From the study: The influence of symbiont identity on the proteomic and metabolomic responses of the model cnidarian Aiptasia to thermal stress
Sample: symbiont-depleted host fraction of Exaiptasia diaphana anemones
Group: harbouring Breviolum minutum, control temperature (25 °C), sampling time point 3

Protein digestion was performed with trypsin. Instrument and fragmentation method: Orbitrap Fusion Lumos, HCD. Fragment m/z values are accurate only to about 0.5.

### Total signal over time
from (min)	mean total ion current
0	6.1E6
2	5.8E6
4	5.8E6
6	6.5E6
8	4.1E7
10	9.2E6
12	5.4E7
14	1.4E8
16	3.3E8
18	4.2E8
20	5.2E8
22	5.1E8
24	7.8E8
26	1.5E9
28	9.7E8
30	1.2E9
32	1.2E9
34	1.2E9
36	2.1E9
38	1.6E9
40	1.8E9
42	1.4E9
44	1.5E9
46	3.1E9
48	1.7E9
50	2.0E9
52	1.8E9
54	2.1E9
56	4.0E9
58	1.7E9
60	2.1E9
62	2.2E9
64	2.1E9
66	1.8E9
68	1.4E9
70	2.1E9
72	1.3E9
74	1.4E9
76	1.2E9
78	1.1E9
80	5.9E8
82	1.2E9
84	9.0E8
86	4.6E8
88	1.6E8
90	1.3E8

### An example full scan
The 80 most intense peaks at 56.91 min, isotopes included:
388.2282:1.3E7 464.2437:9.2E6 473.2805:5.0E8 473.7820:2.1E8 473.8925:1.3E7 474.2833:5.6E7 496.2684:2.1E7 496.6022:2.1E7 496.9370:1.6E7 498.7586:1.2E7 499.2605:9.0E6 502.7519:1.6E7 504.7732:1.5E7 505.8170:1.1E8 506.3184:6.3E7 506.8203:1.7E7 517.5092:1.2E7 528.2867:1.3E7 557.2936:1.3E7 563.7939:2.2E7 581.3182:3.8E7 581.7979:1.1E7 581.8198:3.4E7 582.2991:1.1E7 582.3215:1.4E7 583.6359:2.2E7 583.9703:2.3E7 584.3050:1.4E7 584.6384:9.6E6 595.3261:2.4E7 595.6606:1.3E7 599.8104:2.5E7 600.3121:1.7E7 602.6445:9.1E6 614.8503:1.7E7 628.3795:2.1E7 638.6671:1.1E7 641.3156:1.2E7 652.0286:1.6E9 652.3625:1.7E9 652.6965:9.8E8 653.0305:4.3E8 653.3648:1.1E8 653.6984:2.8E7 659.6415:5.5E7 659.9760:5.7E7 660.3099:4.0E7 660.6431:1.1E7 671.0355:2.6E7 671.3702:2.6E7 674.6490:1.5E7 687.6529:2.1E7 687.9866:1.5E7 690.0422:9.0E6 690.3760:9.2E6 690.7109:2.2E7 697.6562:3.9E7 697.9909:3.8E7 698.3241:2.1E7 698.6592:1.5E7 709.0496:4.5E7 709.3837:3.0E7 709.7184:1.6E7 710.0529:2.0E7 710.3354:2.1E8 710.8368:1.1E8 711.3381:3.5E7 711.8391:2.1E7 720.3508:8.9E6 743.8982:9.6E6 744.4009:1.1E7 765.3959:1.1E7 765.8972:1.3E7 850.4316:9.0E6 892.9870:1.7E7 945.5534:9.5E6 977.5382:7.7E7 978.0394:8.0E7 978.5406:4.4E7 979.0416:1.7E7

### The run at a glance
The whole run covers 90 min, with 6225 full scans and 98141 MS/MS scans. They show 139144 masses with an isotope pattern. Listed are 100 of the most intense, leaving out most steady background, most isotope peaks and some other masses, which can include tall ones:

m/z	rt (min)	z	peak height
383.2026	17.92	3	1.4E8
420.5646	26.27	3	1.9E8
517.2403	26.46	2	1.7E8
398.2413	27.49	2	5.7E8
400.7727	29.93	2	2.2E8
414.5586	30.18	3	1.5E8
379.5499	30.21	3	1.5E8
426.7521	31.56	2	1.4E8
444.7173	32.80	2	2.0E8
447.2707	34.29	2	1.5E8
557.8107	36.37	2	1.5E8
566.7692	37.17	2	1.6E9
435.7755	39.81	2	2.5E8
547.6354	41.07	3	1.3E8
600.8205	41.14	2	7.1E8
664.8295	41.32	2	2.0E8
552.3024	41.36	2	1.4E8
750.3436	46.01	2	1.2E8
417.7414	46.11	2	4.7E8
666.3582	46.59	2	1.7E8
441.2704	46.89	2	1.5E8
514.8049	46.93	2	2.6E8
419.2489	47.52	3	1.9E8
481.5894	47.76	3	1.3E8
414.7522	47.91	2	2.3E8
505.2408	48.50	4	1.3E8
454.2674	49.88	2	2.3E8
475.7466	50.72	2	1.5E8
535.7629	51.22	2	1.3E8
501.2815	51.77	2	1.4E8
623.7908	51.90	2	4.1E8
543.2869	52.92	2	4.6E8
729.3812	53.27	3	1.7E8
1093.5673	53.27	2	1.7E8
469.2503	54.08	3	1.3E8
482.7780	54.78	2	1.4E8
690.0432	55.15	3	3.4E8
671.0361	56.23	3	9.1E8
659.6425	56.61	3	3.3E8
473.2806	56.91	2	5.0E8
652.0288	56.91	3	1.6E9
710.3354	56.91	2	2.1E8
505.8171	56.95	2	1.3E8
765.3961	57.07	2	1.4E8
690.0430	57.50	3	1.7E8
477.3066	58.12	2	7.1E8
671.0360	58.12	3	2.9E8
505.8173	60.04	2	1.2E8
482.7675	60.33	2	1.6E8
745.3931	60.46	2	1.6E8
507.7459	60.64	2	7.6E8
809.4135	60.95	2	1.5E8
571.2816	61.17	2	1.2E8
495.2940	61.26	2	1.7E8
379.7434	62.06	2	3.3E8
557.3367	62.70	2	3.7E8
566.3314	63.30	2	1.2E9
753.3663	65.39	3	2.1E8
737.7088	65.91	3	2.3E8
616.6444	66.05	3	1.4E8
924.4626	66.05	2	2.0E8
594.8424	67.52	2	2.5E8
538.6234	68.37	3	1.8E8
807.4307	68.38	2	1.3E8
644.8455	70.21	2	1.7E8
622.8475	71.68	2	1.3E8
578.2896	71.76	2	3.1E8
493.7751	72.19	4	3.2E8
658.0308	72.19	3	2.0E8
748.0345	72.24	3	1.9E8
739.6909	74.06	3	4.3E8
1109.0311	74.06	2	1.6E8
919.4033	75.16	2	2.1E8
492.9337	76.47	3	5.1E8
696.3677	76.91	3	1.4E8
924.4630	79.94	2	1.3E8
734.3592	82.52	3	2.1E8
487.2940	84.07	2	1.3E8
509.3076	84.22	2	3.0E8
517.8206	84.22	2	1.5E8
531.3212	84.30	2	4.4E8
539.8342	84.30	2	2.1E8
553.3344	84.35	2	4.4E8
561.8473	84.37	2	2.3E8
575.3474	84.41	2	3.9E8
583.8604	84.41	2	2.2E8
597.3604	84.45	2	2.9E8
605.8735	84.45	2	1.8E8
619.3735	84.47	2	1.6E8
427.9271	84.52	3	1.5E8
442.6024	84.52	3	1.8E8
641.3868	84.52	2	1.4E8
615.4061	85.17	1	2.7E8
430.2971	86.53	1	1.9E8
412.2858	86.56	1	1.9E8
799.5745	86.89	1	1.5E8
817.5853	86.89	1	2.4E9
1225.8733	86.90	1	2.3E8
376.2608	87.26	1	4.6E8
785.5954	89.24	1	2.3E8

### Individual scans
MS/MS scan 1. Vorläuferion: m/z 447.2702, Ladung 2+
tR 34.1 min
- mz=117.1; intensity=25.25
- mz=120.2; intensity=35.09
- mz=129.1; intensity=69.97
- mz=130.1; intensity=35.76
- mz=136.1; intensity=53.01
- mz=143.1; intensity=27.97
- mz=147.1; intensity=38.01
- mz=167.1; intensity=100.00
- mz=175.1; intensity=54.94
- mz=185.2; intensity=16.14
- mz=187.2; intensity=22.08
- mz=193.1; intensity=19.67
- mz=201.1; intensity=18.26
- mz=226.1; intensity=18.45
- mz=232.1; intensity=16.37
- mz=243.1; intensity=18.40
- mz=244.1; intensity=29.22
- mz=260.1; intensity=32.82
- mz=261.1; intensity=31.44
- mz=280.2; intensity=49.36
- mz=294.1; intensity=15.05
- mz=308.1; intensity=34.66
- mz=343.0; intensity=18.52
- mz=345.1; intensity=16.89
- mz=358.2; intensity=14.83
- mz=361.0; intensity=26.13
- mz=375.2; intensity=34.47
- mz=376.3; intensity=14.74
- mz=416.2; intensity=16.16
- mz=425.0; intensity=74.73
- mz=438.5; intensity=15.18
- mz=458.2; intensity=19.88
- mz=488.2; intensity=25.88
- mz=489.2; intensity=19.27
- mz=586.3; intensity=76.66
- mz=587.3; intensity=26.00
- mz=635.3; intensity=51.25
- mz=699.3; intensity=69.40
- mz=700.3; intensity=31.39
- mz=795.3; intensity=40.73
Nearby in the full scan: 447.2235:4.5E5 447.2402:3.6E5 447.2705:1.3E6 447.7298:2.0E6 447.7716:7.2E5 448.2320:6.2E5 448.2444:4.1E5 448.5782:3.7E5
Peak identities:
- 175.1: y1
- 345.1: y3
- 458.2: y4
- 586.3: y5
- 699.3: y6
- 308.1: b2
- 167.1: a1
- 280.2: a2
- 438.5: precursor-H2O²⁺
- 587.3: y5 M+1
- 700.3: y6 M+1
Ranked matches:
- [+57.0215]-HLQLAVR: moderate
- H[+57.0215]IQLAVR: very weak
Source protein: Histone H2A (A0A913WU12)

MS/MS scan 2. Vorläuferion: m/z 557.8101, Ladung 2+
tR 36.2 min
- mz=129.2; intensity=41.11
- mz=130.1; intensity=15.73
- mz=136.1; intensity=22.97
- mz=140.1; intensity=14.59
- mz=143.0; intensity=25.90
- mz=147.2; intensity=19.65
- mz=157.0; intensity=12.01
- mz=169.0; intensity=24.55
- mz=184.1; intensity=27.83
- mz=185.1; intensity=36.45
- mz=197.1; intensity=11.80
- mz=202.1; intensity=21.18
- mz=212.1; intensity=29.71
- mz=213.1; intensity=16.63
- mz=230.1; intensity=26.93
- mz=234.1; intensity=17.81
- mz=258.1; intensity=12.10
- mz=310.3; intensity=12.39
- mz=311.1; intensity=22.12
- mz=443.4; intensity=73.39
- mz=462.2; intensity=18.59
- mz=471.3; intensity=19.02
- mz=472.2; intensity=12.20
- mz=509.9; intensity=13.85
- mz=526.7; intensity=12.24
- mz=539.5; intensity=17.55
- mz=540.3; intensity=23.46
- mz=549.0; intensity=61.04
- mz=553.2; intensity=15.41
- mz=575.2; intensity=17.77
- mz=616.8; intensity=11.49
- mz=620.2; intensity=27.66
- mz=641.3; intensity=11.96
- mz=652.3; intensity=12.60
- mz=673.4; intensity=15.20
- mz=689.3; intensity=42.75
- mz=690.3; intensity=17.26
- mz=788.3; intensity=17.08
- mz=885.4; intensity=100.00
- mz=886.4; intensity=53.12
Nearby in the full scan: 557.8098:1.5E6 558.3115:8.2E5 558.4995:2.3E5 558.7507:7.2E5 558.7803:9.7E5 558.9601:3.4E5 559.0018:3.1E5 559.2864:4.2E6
Peak identities:
- 147.2: y1
- 234.1: y2
- 462.2: y4
- 575.2: y5
- 689.3: y6
- 788.3: y7
- 885.4: y8
- 443.4: y8²⁺
- 230.1: b2
- 540.3: b5
- 202.1: a2
- 549.0: precursor-H2O²⁺
- 690.3: y6 M+1
- 886.4: y8 M+1
Ranked matches:
- QTPVNIEVSK: very strong
Source protein: Carbonic anhydrase (A0A913WTA9)

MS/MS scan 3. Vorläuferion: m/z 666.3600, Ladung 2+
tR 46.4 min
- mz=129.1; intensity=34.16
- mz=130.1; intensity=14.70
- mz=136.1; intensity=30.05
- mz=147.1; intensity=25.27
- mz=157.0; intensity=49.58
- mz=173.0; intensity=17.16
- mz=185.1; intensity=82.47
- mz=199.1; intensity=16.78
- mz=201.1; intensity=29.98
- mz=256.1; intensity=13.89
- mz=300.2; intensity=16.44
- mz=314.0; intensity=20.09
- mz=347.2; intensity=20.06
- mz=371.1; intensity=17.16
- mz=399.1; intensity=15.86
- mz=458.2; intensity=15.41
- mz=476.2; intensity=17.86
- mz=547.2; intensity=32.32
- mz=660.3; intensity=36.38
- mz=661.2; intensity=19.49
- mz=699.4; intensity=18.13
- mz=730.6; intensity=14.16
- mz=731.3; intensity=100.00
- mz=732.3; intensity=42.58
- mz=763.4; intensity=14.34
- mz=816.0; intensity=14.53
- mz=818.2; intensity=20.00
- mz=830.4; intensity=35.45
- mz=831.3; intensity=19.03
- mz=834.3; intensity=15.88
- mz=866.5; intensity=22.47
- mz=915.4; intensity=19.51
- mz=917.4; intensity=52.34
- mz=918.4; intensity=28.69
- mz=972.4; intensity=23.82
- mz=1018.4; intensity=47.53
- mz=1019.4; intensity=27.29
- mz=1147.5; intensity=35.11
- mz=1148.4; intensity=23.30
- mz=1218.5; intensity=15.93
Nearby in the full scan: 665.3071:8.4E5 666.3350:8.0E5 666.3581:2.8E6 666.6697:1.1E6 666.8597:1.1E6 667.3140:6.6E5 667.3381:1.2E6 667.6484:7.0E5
Peak identities:
- 147.1: y1
- 347.2: y3
- 476.2: y4
- 547.2: y5
- 660.3: y6
- 731.3: y7
- 830.4: y8
- 917.4: y9
- 1018.4: y10
- 1147.5: y11
- 1218.5: y12
- 185.1: b2
- 314.0: b3
- 129.1: y1-H2O
- 458.2: y4-H2O
- 157.0: a2
- 661.2: y6 M+1
- 732.3: y7 M+1
- 831.3: y8 M+1
- 918.4: y9 M+1
- 1019.4: y10 M+1
- 1148.4: y11 M+1
Ranked matches:
- LAETSVALAEAEK: very strong
Source protein: Tropomyosin (A0A913Y901)

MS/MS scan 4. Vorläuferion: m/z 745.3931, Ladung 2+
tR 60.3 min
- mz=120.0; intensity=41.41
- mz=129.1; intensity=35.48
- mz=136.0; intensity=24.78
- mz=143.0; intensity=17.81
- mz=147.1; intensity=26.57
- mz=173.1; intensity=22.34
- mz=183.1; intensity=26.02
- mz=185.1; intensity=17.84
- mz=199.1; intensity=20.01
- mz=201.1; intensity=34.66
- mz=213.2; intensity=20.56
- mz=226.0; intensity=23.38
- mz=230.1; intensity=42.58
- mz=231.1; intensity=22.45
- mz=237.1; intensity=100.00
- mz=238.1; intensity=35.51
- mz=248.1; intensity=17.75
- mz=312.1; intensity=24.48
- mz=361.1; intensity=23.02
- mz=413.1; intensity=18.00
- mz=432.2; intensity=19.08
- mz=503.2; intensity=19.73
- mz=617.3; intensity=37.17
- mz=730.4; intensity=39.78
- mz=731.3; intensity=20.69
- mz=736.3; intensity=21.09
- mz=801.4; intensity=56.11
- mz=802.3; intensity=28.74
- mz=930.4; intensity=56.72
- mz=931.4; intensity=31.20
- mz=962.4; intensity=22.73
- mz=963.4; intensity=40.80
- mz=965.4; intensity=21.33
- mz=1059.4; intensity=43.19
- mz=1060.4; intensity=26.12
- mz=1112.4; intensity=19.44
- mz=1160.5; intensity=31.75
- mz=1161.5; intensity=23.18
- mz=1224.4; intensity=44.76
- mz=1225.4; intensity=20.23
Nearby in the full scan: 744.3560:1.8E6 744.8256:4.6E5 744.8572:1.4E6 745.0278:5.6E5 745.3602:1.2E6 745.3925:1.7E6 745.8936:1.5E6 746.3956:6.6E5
Peak identities:
- 147.1: y1
- 248.1: y2
- 361.1: y3
- 432.2: y4
- 503.2: y5
- 617.3: y6
- 730.4: y7
- 801.4: y8
- 930.4: y9
- 1059.4: y10
- 1160.5: y11
- 201.1: b2
- 129.1: y1-H2O
- 230.1: y2-H2O
- 183.1: b2-H2O
- 312.1: b3-H2O
- 413.1: b4-H2O
- 1112.4: b11-NH3
- 173.1: a2
- 736.3: precursor-H2O²⁺
- 731.3: y7 M+1
- 802.3: y8 M+1
- 931.4: y9 M+1
- 1060.4: y10 M+1
- 1161.5: y11 M+1
Ranked matches:
- LSETEEALNAALTK: very strong
Source protein: Myosin heavy chain (A0A913XA98)

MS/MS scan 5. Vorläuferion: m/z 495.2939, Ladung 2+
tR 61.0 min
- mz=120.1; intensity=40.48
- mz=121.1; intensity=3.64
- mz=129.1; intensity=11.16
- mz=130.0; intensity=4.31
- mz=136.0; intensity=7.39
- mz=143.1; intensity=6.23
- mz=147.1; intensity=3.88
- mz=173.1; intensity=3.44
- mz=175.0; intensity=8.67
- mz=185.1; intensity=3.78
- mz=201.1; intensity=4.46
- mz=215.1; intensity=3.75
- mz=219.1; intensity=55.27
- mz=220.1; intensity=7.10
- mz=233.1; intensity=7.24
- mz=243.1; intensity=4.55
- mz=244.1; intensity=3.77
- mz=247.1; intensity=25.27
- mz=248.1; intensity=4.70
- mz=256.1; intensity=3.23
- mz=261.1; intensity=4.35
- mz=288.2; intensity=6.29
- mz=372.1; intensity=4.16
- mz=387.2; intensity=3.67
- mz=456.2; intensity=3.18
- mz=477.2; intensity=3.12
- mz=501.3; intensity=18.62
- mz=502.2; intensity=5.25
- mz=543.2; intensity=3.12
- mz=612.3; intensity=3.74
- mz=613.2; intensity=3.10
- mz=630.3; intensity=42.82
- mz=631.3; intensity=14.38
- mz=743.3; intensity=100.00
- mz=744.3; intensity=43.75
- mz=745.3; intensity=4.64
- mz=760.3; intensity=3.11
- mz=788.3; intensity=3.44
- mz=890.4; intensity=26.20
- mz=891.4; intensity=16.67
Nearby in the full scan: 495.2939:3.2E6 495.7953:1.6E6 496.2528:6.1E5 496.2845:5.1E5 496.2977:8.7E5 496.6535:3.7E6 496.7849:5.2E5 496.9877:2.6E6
Peak identities:
- 175.0: y1
- 288.2: y2
- 387.2: y3
- 501.3: y4
- 630.3: y5
- 743.3: y6
- 372.1: y6²⁺
- 890.4: y7
- 247.1: b2
- 612.3: y5-H2O
- 219.1: a2
- 120.1: imm. F
- 502.2: y4 M+1
- 631.3: y5 M+1
- 744.3: y6 M+1
- 891.4: y7 M+1
Ranked matches:
- VFLENVIR: very strong
Source protein: Histone H4 (A0A913YCL0)

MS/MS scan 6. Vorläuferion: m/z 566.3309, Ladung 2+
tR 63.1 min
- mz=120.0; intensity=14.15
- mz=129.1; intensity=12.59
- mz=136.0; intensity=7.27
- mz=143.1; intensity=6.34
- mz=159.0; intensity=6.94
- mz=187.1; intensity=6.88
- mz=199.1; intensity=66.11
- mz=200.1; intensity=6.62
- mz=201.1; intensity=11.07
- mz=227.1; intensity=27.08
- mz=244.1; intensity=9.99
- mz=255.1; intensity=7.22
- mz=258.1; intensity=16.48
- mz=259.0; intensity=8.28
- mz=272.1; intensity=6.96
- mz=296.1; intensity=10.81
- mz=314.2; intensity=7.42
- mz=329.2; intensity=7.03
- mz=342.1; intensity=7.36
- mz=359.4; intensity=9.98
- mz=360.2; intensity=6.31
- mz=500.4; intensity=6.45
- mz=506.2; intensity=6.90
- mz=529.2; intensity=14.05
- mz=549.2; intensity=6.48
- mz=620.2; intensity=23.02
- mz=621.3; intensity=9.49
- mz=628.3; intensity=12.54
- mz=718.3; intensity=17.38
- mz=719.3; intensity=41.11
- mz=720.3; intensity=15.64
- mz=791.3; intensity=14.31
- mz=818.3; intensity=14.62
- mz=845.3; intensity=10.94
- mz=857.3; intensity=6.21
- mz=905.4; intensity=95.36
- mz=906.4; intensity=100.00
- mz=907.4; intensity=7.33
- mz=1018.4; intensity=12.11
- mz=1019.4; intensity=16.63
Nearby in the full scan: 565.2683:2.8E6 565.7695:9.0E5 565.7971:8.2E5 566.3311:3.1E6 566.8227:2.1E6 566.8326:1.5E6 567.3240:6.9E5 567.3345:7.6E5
Peak identities:
- 272.1: y2
- 506.2: y4
- 620.2: y5
- 719.3: y6
- 818.3: y7
- 905.4: y8
- 1018.4: y9
- 227.1: b2
- 314.2: b3
- 255.1: y2-NH3
- 342.1: y3-NH3
- 296.1: b3-H2O
- 199.1: a2
- 120.0: imm. F
- 621.3: y5 M+1
- 720.3: y6 M+1
Ranked matches:
- ILSVVNFSPR: very strong
Source protein: ZP domain-containing protein (A0A913X4J0)

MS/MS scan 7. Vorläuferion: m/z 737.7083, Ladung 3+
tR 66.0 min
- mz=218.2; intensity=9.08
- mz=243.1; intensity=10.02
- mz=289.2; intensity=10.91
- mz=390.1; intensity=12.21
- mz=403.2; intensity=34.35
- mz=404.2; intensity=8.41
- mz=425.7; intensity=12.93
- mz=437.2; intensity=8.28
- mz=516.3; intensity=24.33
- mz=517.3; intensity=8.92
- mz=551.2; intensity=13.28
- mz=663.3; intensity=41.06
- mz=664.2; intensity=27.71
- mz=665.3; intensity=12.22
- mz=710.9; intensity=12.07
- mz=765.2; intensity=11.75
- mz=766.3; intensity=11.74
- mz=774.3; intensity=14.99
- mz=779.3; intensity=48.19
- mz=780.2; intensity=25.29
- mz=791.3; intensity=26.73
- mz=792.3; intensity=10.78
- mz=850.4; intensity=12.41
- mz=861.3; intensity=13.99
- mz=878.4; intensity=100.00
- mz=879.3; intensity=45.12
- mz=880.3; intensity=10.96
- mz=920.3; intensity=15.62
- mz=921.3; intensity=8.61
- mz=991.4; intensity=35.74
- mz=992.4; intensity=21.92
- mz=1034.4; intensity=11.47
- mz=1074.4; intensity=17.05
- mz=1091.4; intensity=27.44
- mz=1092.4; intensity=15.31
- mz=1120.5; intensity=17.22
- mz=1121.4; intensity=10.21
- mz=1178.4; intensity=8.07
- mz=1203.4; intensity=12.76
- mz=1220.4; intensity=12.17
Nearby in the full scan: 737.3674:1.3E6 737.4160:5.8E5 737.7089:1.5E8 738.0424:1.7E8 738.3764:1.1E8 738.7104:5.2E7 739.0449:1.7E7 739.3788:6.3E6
Peak identities:
- 218.2: y2
- 289.2: y3
- 403.2: y4
- 516.3: y5
- 663.3: y6
- 791.3: y7
- 920.3: y8
- 1034.4: y9
- 1091.4: y10
- 1220.4: y11
- 437.2: b4
- 551.2: b5
- 779.3: b7
- 390.1: b7²⁺
- 878.4: b8
- 991.4: b9
- 1120.5: b10
- 710.9: b13²⁺
- 1074.4: y10-NH3
- 861.3: b8-NH3
- 850.4: a8
- 774.3: y14²⁺ or y7-NH3
- 404.2: y4 M+1
- 517.3: y5 M+1
- 780.2: b7 M+1
- 792.3: y7 M+1
- 879.3: b8 M+1
- 921.3: y8 M+1
- 992.4: b9 M+1
- 1092.4: y10 M+1
- 1121.4: b10 M+1
Ranked matches:
- LGEHNIDVLEGNEQFINAAK: very strong
Source protein: Trypsin (P00761, Sus scrofa), a common contaminant

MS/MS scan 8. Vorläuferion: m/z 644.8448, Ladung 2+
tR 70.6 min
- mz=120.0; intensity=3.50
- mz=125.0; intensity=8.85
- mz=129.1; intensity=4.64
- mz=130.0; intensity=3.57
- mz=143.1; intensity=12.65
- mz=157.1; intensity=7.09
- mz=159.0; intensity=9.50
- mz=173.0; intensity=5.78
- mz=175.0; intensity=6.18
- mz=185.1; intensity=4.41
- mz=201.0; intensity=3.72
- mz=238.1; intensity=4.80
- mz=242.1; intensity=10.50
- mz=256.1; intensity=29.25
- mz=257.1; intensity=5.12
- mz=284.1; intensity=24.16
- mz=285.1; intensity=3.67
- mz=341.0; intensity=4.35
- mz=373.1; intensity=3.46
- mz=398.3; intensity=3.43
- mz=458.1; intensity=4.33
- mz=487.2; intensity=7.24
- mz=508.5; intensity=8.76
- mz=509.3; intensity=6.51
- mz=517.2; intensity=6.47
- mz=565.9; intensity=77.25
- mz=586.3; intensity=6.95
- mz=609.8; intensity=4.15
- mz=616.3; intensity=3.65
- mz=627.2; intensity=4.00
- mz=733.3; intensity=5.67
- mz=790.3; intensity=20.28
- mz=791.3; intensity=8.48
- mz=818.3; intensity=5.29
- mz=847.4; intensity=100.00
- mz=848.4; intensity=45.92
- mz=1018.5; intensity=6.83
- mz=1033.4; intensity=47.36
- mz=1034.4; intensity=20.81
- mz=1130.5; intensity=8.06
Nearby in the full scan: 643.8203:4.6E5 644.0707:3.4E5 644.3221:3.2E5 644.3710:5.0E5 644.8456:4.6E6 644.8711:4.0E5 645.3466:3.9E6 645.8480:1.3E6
Peak identities:
- 175.0: y1
- 373.1: y3
- 487.2: y4
- 586.3: y5
- 733.3: y6
- 790.3: y7
- 847.4: y8
- 1033.4: y9
- 517.2: y9²⁺
- 1130.5: y10
- 565.9: y10²⁺
- 157.1: y1-H2O
- 238.1: b3-H2O
- 256.1: b3 or y2-H2O
- 120.0: imm. F
- 791.3: y7 M+1
- 848.4: y8 M+1
- 1034.4: y9 M+1
Ranked matches:
- ASPWGGFVNVVR: very strong
Source protein: Uncharacterized protein (A0A913YR76)

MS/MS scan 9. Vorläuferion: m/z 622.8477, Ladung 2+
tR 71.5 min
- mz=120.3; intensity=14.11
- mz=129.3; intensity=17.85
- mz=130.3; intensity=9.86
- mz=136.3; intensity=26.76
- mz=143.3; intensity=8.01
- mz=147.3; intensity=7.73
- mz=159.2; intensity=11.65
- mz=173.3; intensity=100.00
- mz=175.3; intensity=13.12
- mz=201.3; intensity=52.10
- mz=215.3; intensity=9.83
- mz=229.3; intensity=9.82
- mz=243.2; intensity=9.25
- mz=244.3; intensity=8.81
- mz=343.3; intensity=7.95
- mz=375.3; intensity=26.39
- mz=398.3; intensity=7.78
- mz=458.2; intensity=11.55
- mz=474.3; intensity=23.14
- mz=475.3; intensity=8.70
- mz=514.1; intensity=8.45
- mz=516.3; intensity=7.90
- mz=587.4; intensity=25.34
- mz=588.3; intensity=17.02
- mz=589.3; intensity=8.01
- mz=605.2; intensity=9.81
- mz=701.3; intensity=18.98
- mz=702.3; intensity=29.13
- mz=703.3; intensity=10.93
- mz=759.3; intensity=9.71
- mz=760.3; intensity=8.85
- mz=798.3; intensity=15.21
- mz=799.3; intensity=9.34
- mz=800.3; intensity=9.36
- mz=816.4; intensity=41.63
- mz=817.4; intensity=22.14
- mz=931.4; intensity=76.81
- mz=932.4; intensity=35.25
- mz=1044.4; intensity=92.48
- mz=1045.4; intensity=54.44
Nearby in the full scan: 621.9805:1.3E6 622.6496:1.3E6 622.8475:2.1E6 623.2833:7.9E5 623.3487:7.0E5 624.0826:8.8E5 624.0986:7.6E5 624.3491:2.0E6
Peak identities:
- 175.3: y1
- 375.3: y3
- 474.3: y4
- 587.4: y5
- 702.3: y6
- 816.4: y7
- 931.4: y8
- 1044.4: y9
- 201.3: b2
- 173.3: a2
- 475.3: y4 M+1
- 703.3: y6 M+1
- 817.4: y7 M+1
- 932.4: y8 M+1
- 1045.4: y9 M+1
Ranked matches:
- SILDNDLVSLR: very strong
Source protein: Uncharacterized protein (A0A913WWE5)

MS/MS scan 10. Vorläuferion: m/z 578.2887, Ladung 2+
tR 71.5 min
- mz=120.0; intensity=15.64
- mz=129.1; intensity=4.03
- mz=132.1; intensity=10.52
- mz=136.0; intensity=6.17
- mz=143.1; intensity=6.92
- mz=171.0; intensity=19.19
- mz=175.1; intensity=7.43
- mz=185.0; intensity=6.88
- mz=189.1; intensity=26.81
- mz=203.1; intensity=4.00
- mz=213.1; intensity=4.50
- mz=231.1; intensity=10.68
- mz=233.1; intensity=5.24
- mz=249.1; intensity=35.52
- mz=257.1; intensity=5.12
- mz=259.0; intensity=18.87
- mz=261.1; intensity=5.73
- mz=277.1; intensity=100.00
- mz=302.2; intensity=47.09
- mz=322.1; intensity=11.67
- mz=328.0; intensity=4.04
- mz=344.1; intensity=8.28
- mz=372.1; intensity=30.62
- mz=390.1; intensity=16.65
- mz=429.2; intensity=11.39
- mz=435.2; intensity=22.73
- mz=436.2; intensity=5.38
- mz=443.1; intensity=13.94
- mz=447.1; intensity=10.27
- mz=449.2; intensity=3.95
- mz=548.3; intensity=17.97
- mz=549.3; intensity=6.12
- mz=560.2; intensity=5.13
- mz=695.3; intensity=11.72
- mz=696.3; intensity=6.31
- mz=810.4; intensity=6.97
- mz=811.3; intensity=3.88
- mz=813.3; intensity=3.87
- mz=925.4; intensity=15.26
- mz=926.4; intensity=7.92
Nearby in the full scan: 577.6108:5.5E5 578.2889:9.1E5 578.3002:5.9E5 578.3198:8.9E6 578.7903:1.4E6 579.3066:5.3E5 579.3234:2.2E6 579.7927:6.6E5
Peak identities:
- 175.1: y1
- 322.1: y2
- 435.2: y3
- 548.3: y4
- 695.3: y5
- 810.4: y6
- 925.4: y7
- 231.1: b2
- 213.1: b2-H2O
- 328.0: b3-H2O
- 443.1: b4-H2O
- 203.1: a2
- 120.0: imm. F
- 436.2: y3 M+1
- 549.3: y4 M+1
- 696.3: y5 M+1
- 811.3: y6 M+1
- 926.4: y7 M+1
Ranked matches:
- ETDDFIIFR: very strong
Source protein: ZP domain-containing protein (A0A913XQT1)

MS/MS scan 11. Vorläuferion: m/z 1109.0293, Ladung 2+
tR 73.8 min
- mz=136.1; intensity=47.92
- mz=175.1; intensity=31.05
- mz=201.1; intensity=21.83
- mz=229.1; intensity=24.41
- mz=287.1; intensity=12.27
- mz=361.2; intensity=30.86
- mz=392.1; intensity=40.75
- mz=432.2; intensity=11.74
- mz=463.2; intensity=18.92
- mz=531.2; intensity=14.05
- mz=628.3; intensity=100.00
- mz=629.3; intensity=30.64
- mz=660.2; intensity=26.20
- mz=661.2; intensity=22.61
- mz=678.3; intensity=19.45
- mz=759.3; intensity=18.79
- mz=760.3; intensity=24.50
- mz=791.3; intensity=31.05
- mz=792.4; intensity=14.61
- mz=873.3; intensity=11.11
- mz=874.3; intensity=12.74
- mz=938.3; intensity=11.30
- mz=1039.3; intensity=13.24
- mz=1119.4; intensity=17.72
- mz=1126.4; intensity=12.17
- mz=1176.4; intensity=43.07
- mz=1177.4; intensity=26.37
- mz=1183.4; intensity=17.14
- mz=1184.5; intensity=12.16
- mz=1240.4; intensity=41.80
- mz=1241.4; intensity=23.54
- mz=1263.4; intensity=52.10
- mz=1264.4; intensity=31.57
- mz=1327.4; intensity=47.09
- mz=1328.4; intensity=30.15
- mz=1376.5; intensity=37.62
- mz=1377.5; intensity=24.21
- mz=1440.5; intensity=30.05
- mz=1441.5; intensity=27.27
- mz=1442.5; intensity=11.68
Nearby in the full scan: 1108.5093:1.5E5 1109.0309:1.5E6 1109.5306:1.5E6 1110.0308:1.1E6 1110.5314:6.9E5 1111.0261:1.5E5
Peak identities:
- 175.1: y1
- 361.2: y3
- 531.2: y5
- 628.3: y6
- 791.3: y7
- 938.3: y8
- 1039.3: y9
- 1126.4: y10
- 1183.4: y11
- 1240.4: y12
- 1327.4: y13
- 1440.5: y14
- 229.1: b2
- 392.1: b3
- 463.2: b4
- 678.3: b6
- 660.2: b6-H2O
- 759.3: b7-H2O
- 760.3: b7-NH3
- 873.3: b8-NH3
- 201.1: a2
- 136.1: imm. Y
- 629.3: y6 M+1
- 792.4: y7 M+1
- 1184.5: y11 M+1
- 1241.4: y12 M+1
- 1328.4: y13 M+1
- 1441.5: y14 M+1
Ranked matches:
- DLYANTVLSGGSTM[+15.9949]YPGIADR: very strong
Source protein: Actin (A0A913Y8A7)

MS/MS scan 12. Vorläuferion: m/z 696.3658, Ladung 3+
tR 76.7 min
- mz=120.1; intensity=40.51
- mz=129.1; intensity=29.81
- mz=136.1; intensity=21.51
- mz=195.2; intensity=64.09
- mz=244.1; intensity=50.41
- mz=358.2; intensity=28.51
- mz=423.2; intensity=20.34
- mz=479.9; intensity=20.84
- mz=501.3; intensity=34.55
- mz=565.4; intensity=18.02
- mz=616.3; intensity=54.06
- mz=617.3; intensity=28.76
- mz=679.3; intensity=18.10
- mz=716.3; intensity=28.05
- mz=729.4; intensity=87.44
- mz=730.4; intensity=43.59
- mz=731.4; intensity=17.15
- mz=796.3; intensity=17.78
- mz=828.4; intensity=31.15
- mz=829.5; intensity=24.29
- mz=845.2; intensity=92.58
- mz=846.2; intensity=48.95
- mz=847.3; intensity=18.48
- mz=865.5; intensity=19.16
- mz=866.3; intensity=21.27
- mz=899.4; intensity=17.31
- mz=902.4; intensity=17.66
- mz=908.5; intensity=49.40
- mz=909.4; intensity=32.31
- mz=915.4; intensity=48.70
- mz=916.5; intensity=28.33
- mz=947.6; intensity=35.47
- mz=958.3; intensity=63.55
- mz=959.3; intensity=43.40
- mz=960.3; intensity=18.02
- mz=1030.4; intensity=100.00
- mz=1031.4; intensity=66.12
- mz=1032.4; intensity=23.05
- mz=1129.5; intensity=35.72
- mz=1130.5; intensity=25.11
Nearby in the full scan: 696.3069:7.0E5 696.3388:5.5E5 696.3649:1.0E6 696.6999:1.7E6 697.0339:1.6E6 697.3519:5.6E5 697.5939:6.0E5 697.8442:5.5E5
Peak identities:
- 501.3: y4
- 616.3: y5
- 729.4: y6
- 828.4: y7
- 915.4: y8
- 1030.4: y9
- 1129.5: y10
- 565.4: y10²⁺
- 865.5: y16²⁺
- 195.2: b2
- 358.2: b3
- 716.3: b7
- 845.2: b8
- 423.2: b8²⁺
- 958.3: b9
- 479.9: b9²⁺
- 129.1: y1-H2O
- 136.1: imm. Y
- 617.3: y5 M+1
- 730.4: y6 M+1
- 846.2: b8 M+1
- 916.5: y8 M+1
- 959.3: b9 M+1
- 1031.4: y9 M+1
- 1130.5: y10 M+1
Ranked matches:
- GHYTEGAELVDSVLDVVRK: very strong
Source protein: Tubulin beta chain (A0A913Y3F4)

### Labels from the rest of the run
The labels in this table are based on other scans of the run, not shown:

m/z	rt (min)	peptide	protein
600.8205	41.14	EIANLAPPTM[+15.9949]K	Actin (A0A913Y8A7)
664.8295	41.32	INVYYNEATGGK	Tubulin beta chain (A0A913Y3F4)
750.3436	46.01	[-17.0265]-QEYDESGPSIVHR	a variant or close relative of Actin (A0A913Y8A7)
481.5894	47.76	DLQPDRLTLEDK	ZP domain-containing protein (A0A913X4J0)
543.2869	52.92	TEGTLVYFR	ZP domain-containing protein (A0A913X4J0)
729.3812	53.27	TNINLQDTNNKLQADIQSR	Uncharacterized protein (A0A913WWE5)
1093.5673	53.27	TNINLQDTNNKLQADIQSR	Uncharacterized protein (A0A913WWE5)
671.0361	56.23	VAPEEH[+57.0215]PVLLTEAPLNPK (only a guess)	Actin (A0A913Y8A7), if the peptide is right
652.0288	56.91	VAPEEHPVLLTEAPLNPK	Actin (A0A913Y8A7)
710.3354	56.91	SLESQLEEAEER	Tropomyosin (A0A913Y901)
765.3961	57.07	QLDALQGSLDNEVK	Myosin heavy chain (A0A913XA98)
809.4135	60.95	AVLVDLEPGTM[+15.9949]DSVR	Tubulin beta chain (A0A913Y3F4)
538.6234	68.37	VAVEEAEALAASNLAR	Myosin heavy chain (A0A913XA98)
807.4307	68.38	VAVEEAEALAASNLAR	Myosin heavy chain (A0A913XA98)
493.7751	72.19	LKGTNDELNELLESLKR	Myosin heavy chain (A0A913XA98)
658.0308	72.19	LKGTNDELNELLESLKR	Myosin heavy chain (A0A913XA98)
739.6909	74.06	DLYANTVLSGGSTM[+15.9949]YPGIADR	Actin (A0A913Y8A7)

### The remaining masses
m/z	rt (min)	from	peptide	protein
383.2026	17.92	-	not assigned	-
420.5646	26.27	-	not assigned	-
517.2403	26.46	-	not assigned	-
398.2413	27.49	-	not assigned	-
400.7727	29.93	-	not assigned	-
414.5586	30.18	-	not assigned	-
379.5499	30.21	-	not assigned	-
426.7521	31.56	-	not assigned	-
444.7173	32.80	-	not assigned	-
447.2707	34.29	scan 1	[+57.0215]-HLQLAVR (site uncertain)	Histone H2A (A0A913WU12)
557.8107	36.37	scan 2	QTPVNIEVSK	Carbonic anhydrase (A0A913WTA9)
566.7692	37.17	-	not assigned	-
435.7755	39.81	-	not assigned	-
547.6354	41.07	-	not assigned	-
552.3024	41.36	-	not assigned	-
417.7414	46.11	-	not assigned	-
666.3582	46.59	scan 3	LAETSVALAEAEK	Tropomyosin (A0A913Y901)
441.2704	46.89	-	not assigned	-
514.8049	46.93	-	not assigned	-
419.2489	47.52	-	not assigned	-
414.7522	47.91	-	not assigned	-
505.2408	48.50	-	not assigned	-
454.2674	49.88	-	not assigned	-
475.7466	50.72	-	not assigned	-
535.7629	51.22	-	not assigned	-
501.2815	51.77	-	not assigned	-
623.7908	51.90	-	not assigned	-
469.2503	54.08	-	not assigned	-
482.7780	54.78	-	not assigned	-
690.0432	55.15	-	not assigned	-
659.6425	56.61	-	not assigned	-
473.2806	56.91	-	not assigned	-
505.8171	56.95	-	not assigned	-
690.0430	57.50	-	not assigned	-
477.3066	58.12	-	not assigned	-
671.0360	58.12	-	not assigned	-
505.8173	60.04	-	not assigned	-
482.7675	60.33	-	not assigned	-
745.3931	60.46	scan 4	LSETEEALNAALTK	Myosin heavy chain (A0A913XA98)
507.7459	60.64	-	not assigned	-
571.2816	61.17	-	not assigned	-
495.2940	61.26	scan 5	VFLENVIR	Histone H4 (A0A913YCL0)
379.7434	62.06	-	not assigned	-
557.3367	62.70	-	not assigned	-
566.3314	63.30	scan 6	ILSVVNFSPR	ZP domain-containing protein (A0A913X4J0)
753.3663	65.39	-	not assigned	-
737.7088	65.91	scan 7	LGEHNIDVLEGNEQFINAAK	Trypsin (P00761) of Sus scrofa, a contaminant
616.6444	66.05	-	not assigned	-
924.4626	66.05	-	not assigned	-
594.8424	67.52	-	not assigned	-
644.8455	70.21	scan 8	ASPWGGFVNVVR	Uncharacterized protein (A0A913YR76)
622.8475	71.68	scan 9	SILDNDLVSLR	Uncharacterized protein (A0A913WWE5)
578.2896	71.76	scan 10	ETDDFIIFR	ZP domain-containing protein (A0A913XQT1)
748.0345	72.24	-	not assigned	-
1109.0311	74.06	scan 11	DLYANTVLSGGSTM[+15.9949]YPGIADR	Actin (A0A913Y8A7)
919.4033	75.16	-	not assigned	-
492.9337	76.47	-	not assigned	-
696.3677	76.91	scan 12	GHYTEGAELVDSVLDVVRK	Tubulin beta chain (A0A913Y3F4)
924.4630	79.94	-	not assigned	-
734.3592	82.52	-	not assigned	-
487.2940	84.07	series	likely a PEG-type polymer or detergent, in a series with steps of C2H4O	-
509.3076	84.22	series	likely a PEG-type polymer or detergent, in a series with steps of C2H4O	-
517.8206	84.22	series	likely a PEG-type polymer or detergent, in a series with steps of C2H4O	-
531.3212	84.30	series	likely a PEG-type polymer or detergent, in a series with steps of C2H4O	-
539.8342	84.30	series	likely a PEG-type polymer or detergent, in a series with steps of C2H4O	-
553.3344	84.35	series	likely a PEG-type polymer or detergent, in a series with steps of C2H4O	-
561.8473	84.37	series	likely a PEG-type polymer or detergent, in a series with steps of C2H4O	-
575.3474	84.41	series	likely a PEG-type polymer or detergent, in a series with steps of C2H4O	-
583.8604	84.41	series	likely a PEG-type polymer or detergent, in a series with steps of C2H4O	-
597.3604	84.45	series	likely a PEG-type polymer or detergent, in a series with steps of C2H4O	-
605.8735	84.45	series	likely a PEG-type polymer or detergent, in a series with steps of C2H4O	-
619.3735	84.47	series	likely a PEG-type polymer or detergent, in a series with steps of C2H4O	-
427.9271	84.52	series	likely a PEG-type polymer or detergent, in a series with steps of C2H4O	-
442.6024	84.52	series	likely a PEG-type polymer or detergent, in a series with steps of C2H4O	-
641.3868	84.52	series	likely a PEG-type polymer or detergent, in a series with steps of C2H4O	-
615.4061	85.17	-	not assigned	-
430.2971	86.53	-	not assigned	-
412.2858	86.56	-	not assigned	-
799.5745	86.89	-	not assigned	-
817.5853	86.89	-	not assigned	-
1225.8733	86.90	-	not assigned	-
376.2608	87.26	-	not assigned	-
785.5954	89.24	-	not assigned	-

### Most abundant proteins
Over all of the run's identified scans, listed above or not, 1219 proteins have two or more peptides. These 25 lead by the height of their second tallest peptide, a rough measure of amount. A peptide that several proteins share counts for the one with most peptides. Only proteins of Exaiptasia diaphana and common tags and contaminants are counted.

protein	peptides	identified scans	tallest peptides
Actin (A0A913Y8A7)	43	130	1.8E9 1.6E9 7.8E8
ZP domain-containing protein (A0A913X4J0)	15	35	1.2E9 4.6E8 1.3E8
Trypsin (P00761, Sus scrofa), a common contaminant	6	13	6.2E8 2.3E8 2.0E8
Myosin heavy chain (A0A913XA98)	142	328	3.2E8 1.8E8 1.6E8
Tropomyosin (A0A913Y901)	21	57	2.1E8 1.7E8 9.0E7
Histone H4 (A0A913YCL0)	15	33	2.9E8 1.7E8 6.5E7
Tubulin beta chain (A0A913Y3F4)	29	82	2.0E8 1.6E8 1.5E8
Histone H2A (A0A913WU12)	6	10	9.2E8 1.5E8 3.1E7
Uncharacterized protein (A0A913WWE5)	201	392	1.7E8 1.3E8 9.7E7
ZP domain-containing protein (A0A913XQT1)	7	22	3.1E8 1.1E8 7.1E7
Uncharacterized protein (A0A913YR76)	25	43	1.7E8 1.0E8 8.4E7
EF-hand domain-containing protein (A0A913Y8W5)	8	15	1.0E8 9.5E7 2.1E7
Failed axon connections protein (A0A913XQ18)	30	57	1.2E8 8.5E7 6.4E7
Calponin-homology (CH) domain-containing protein (A0A913YDV9)	11	18	8.0E7 6.5E7 5.7E7
Elongation factor 1-alpha (A0A913XGE3)	13	19	7.5E7 6.4E7 1.0E7
Uncharacterized protein (A0A913YRW5)	29	61	1.1E8 6.3E7 5.5E7
Protein disulfide-isomerase (A0A913X8F3)	26	55	6.6E7 5.1E7 4.4E7
14-3-3 domain-containing protein (A0A913Y920)	14	22	5.6E7 4.9E7 1.4E7
Uncharacterized protein (A0A913Y0X3)	11	31	5.9E7 4.7E7 2.1E7
Transferrin-like domain-containing protein (A0A913YRB0)	22	37	7.9E7 4.3E7 3.5E7
Calponin-homology (CH) domain-containing protein (A0A913WYH0)	106	172	5.9E7 4.2E7 3.4E7
SCP domain-containing protein (A0A913XF26)	3	5	7.8E7 4.2E7 1.6E6
Gelsolin-like domain-containing protein (A0A913XQD5)	18	30	6.1E7 3.6E7 2.7E7
EF-hand domain-containing protein (A0A913WPM8)	7	16	8.8E7 3.5E7 2.0E7
EF-hand domain-containing protein (A0A913YF21)	10	14	3.9E7 3.5E7 1.4E7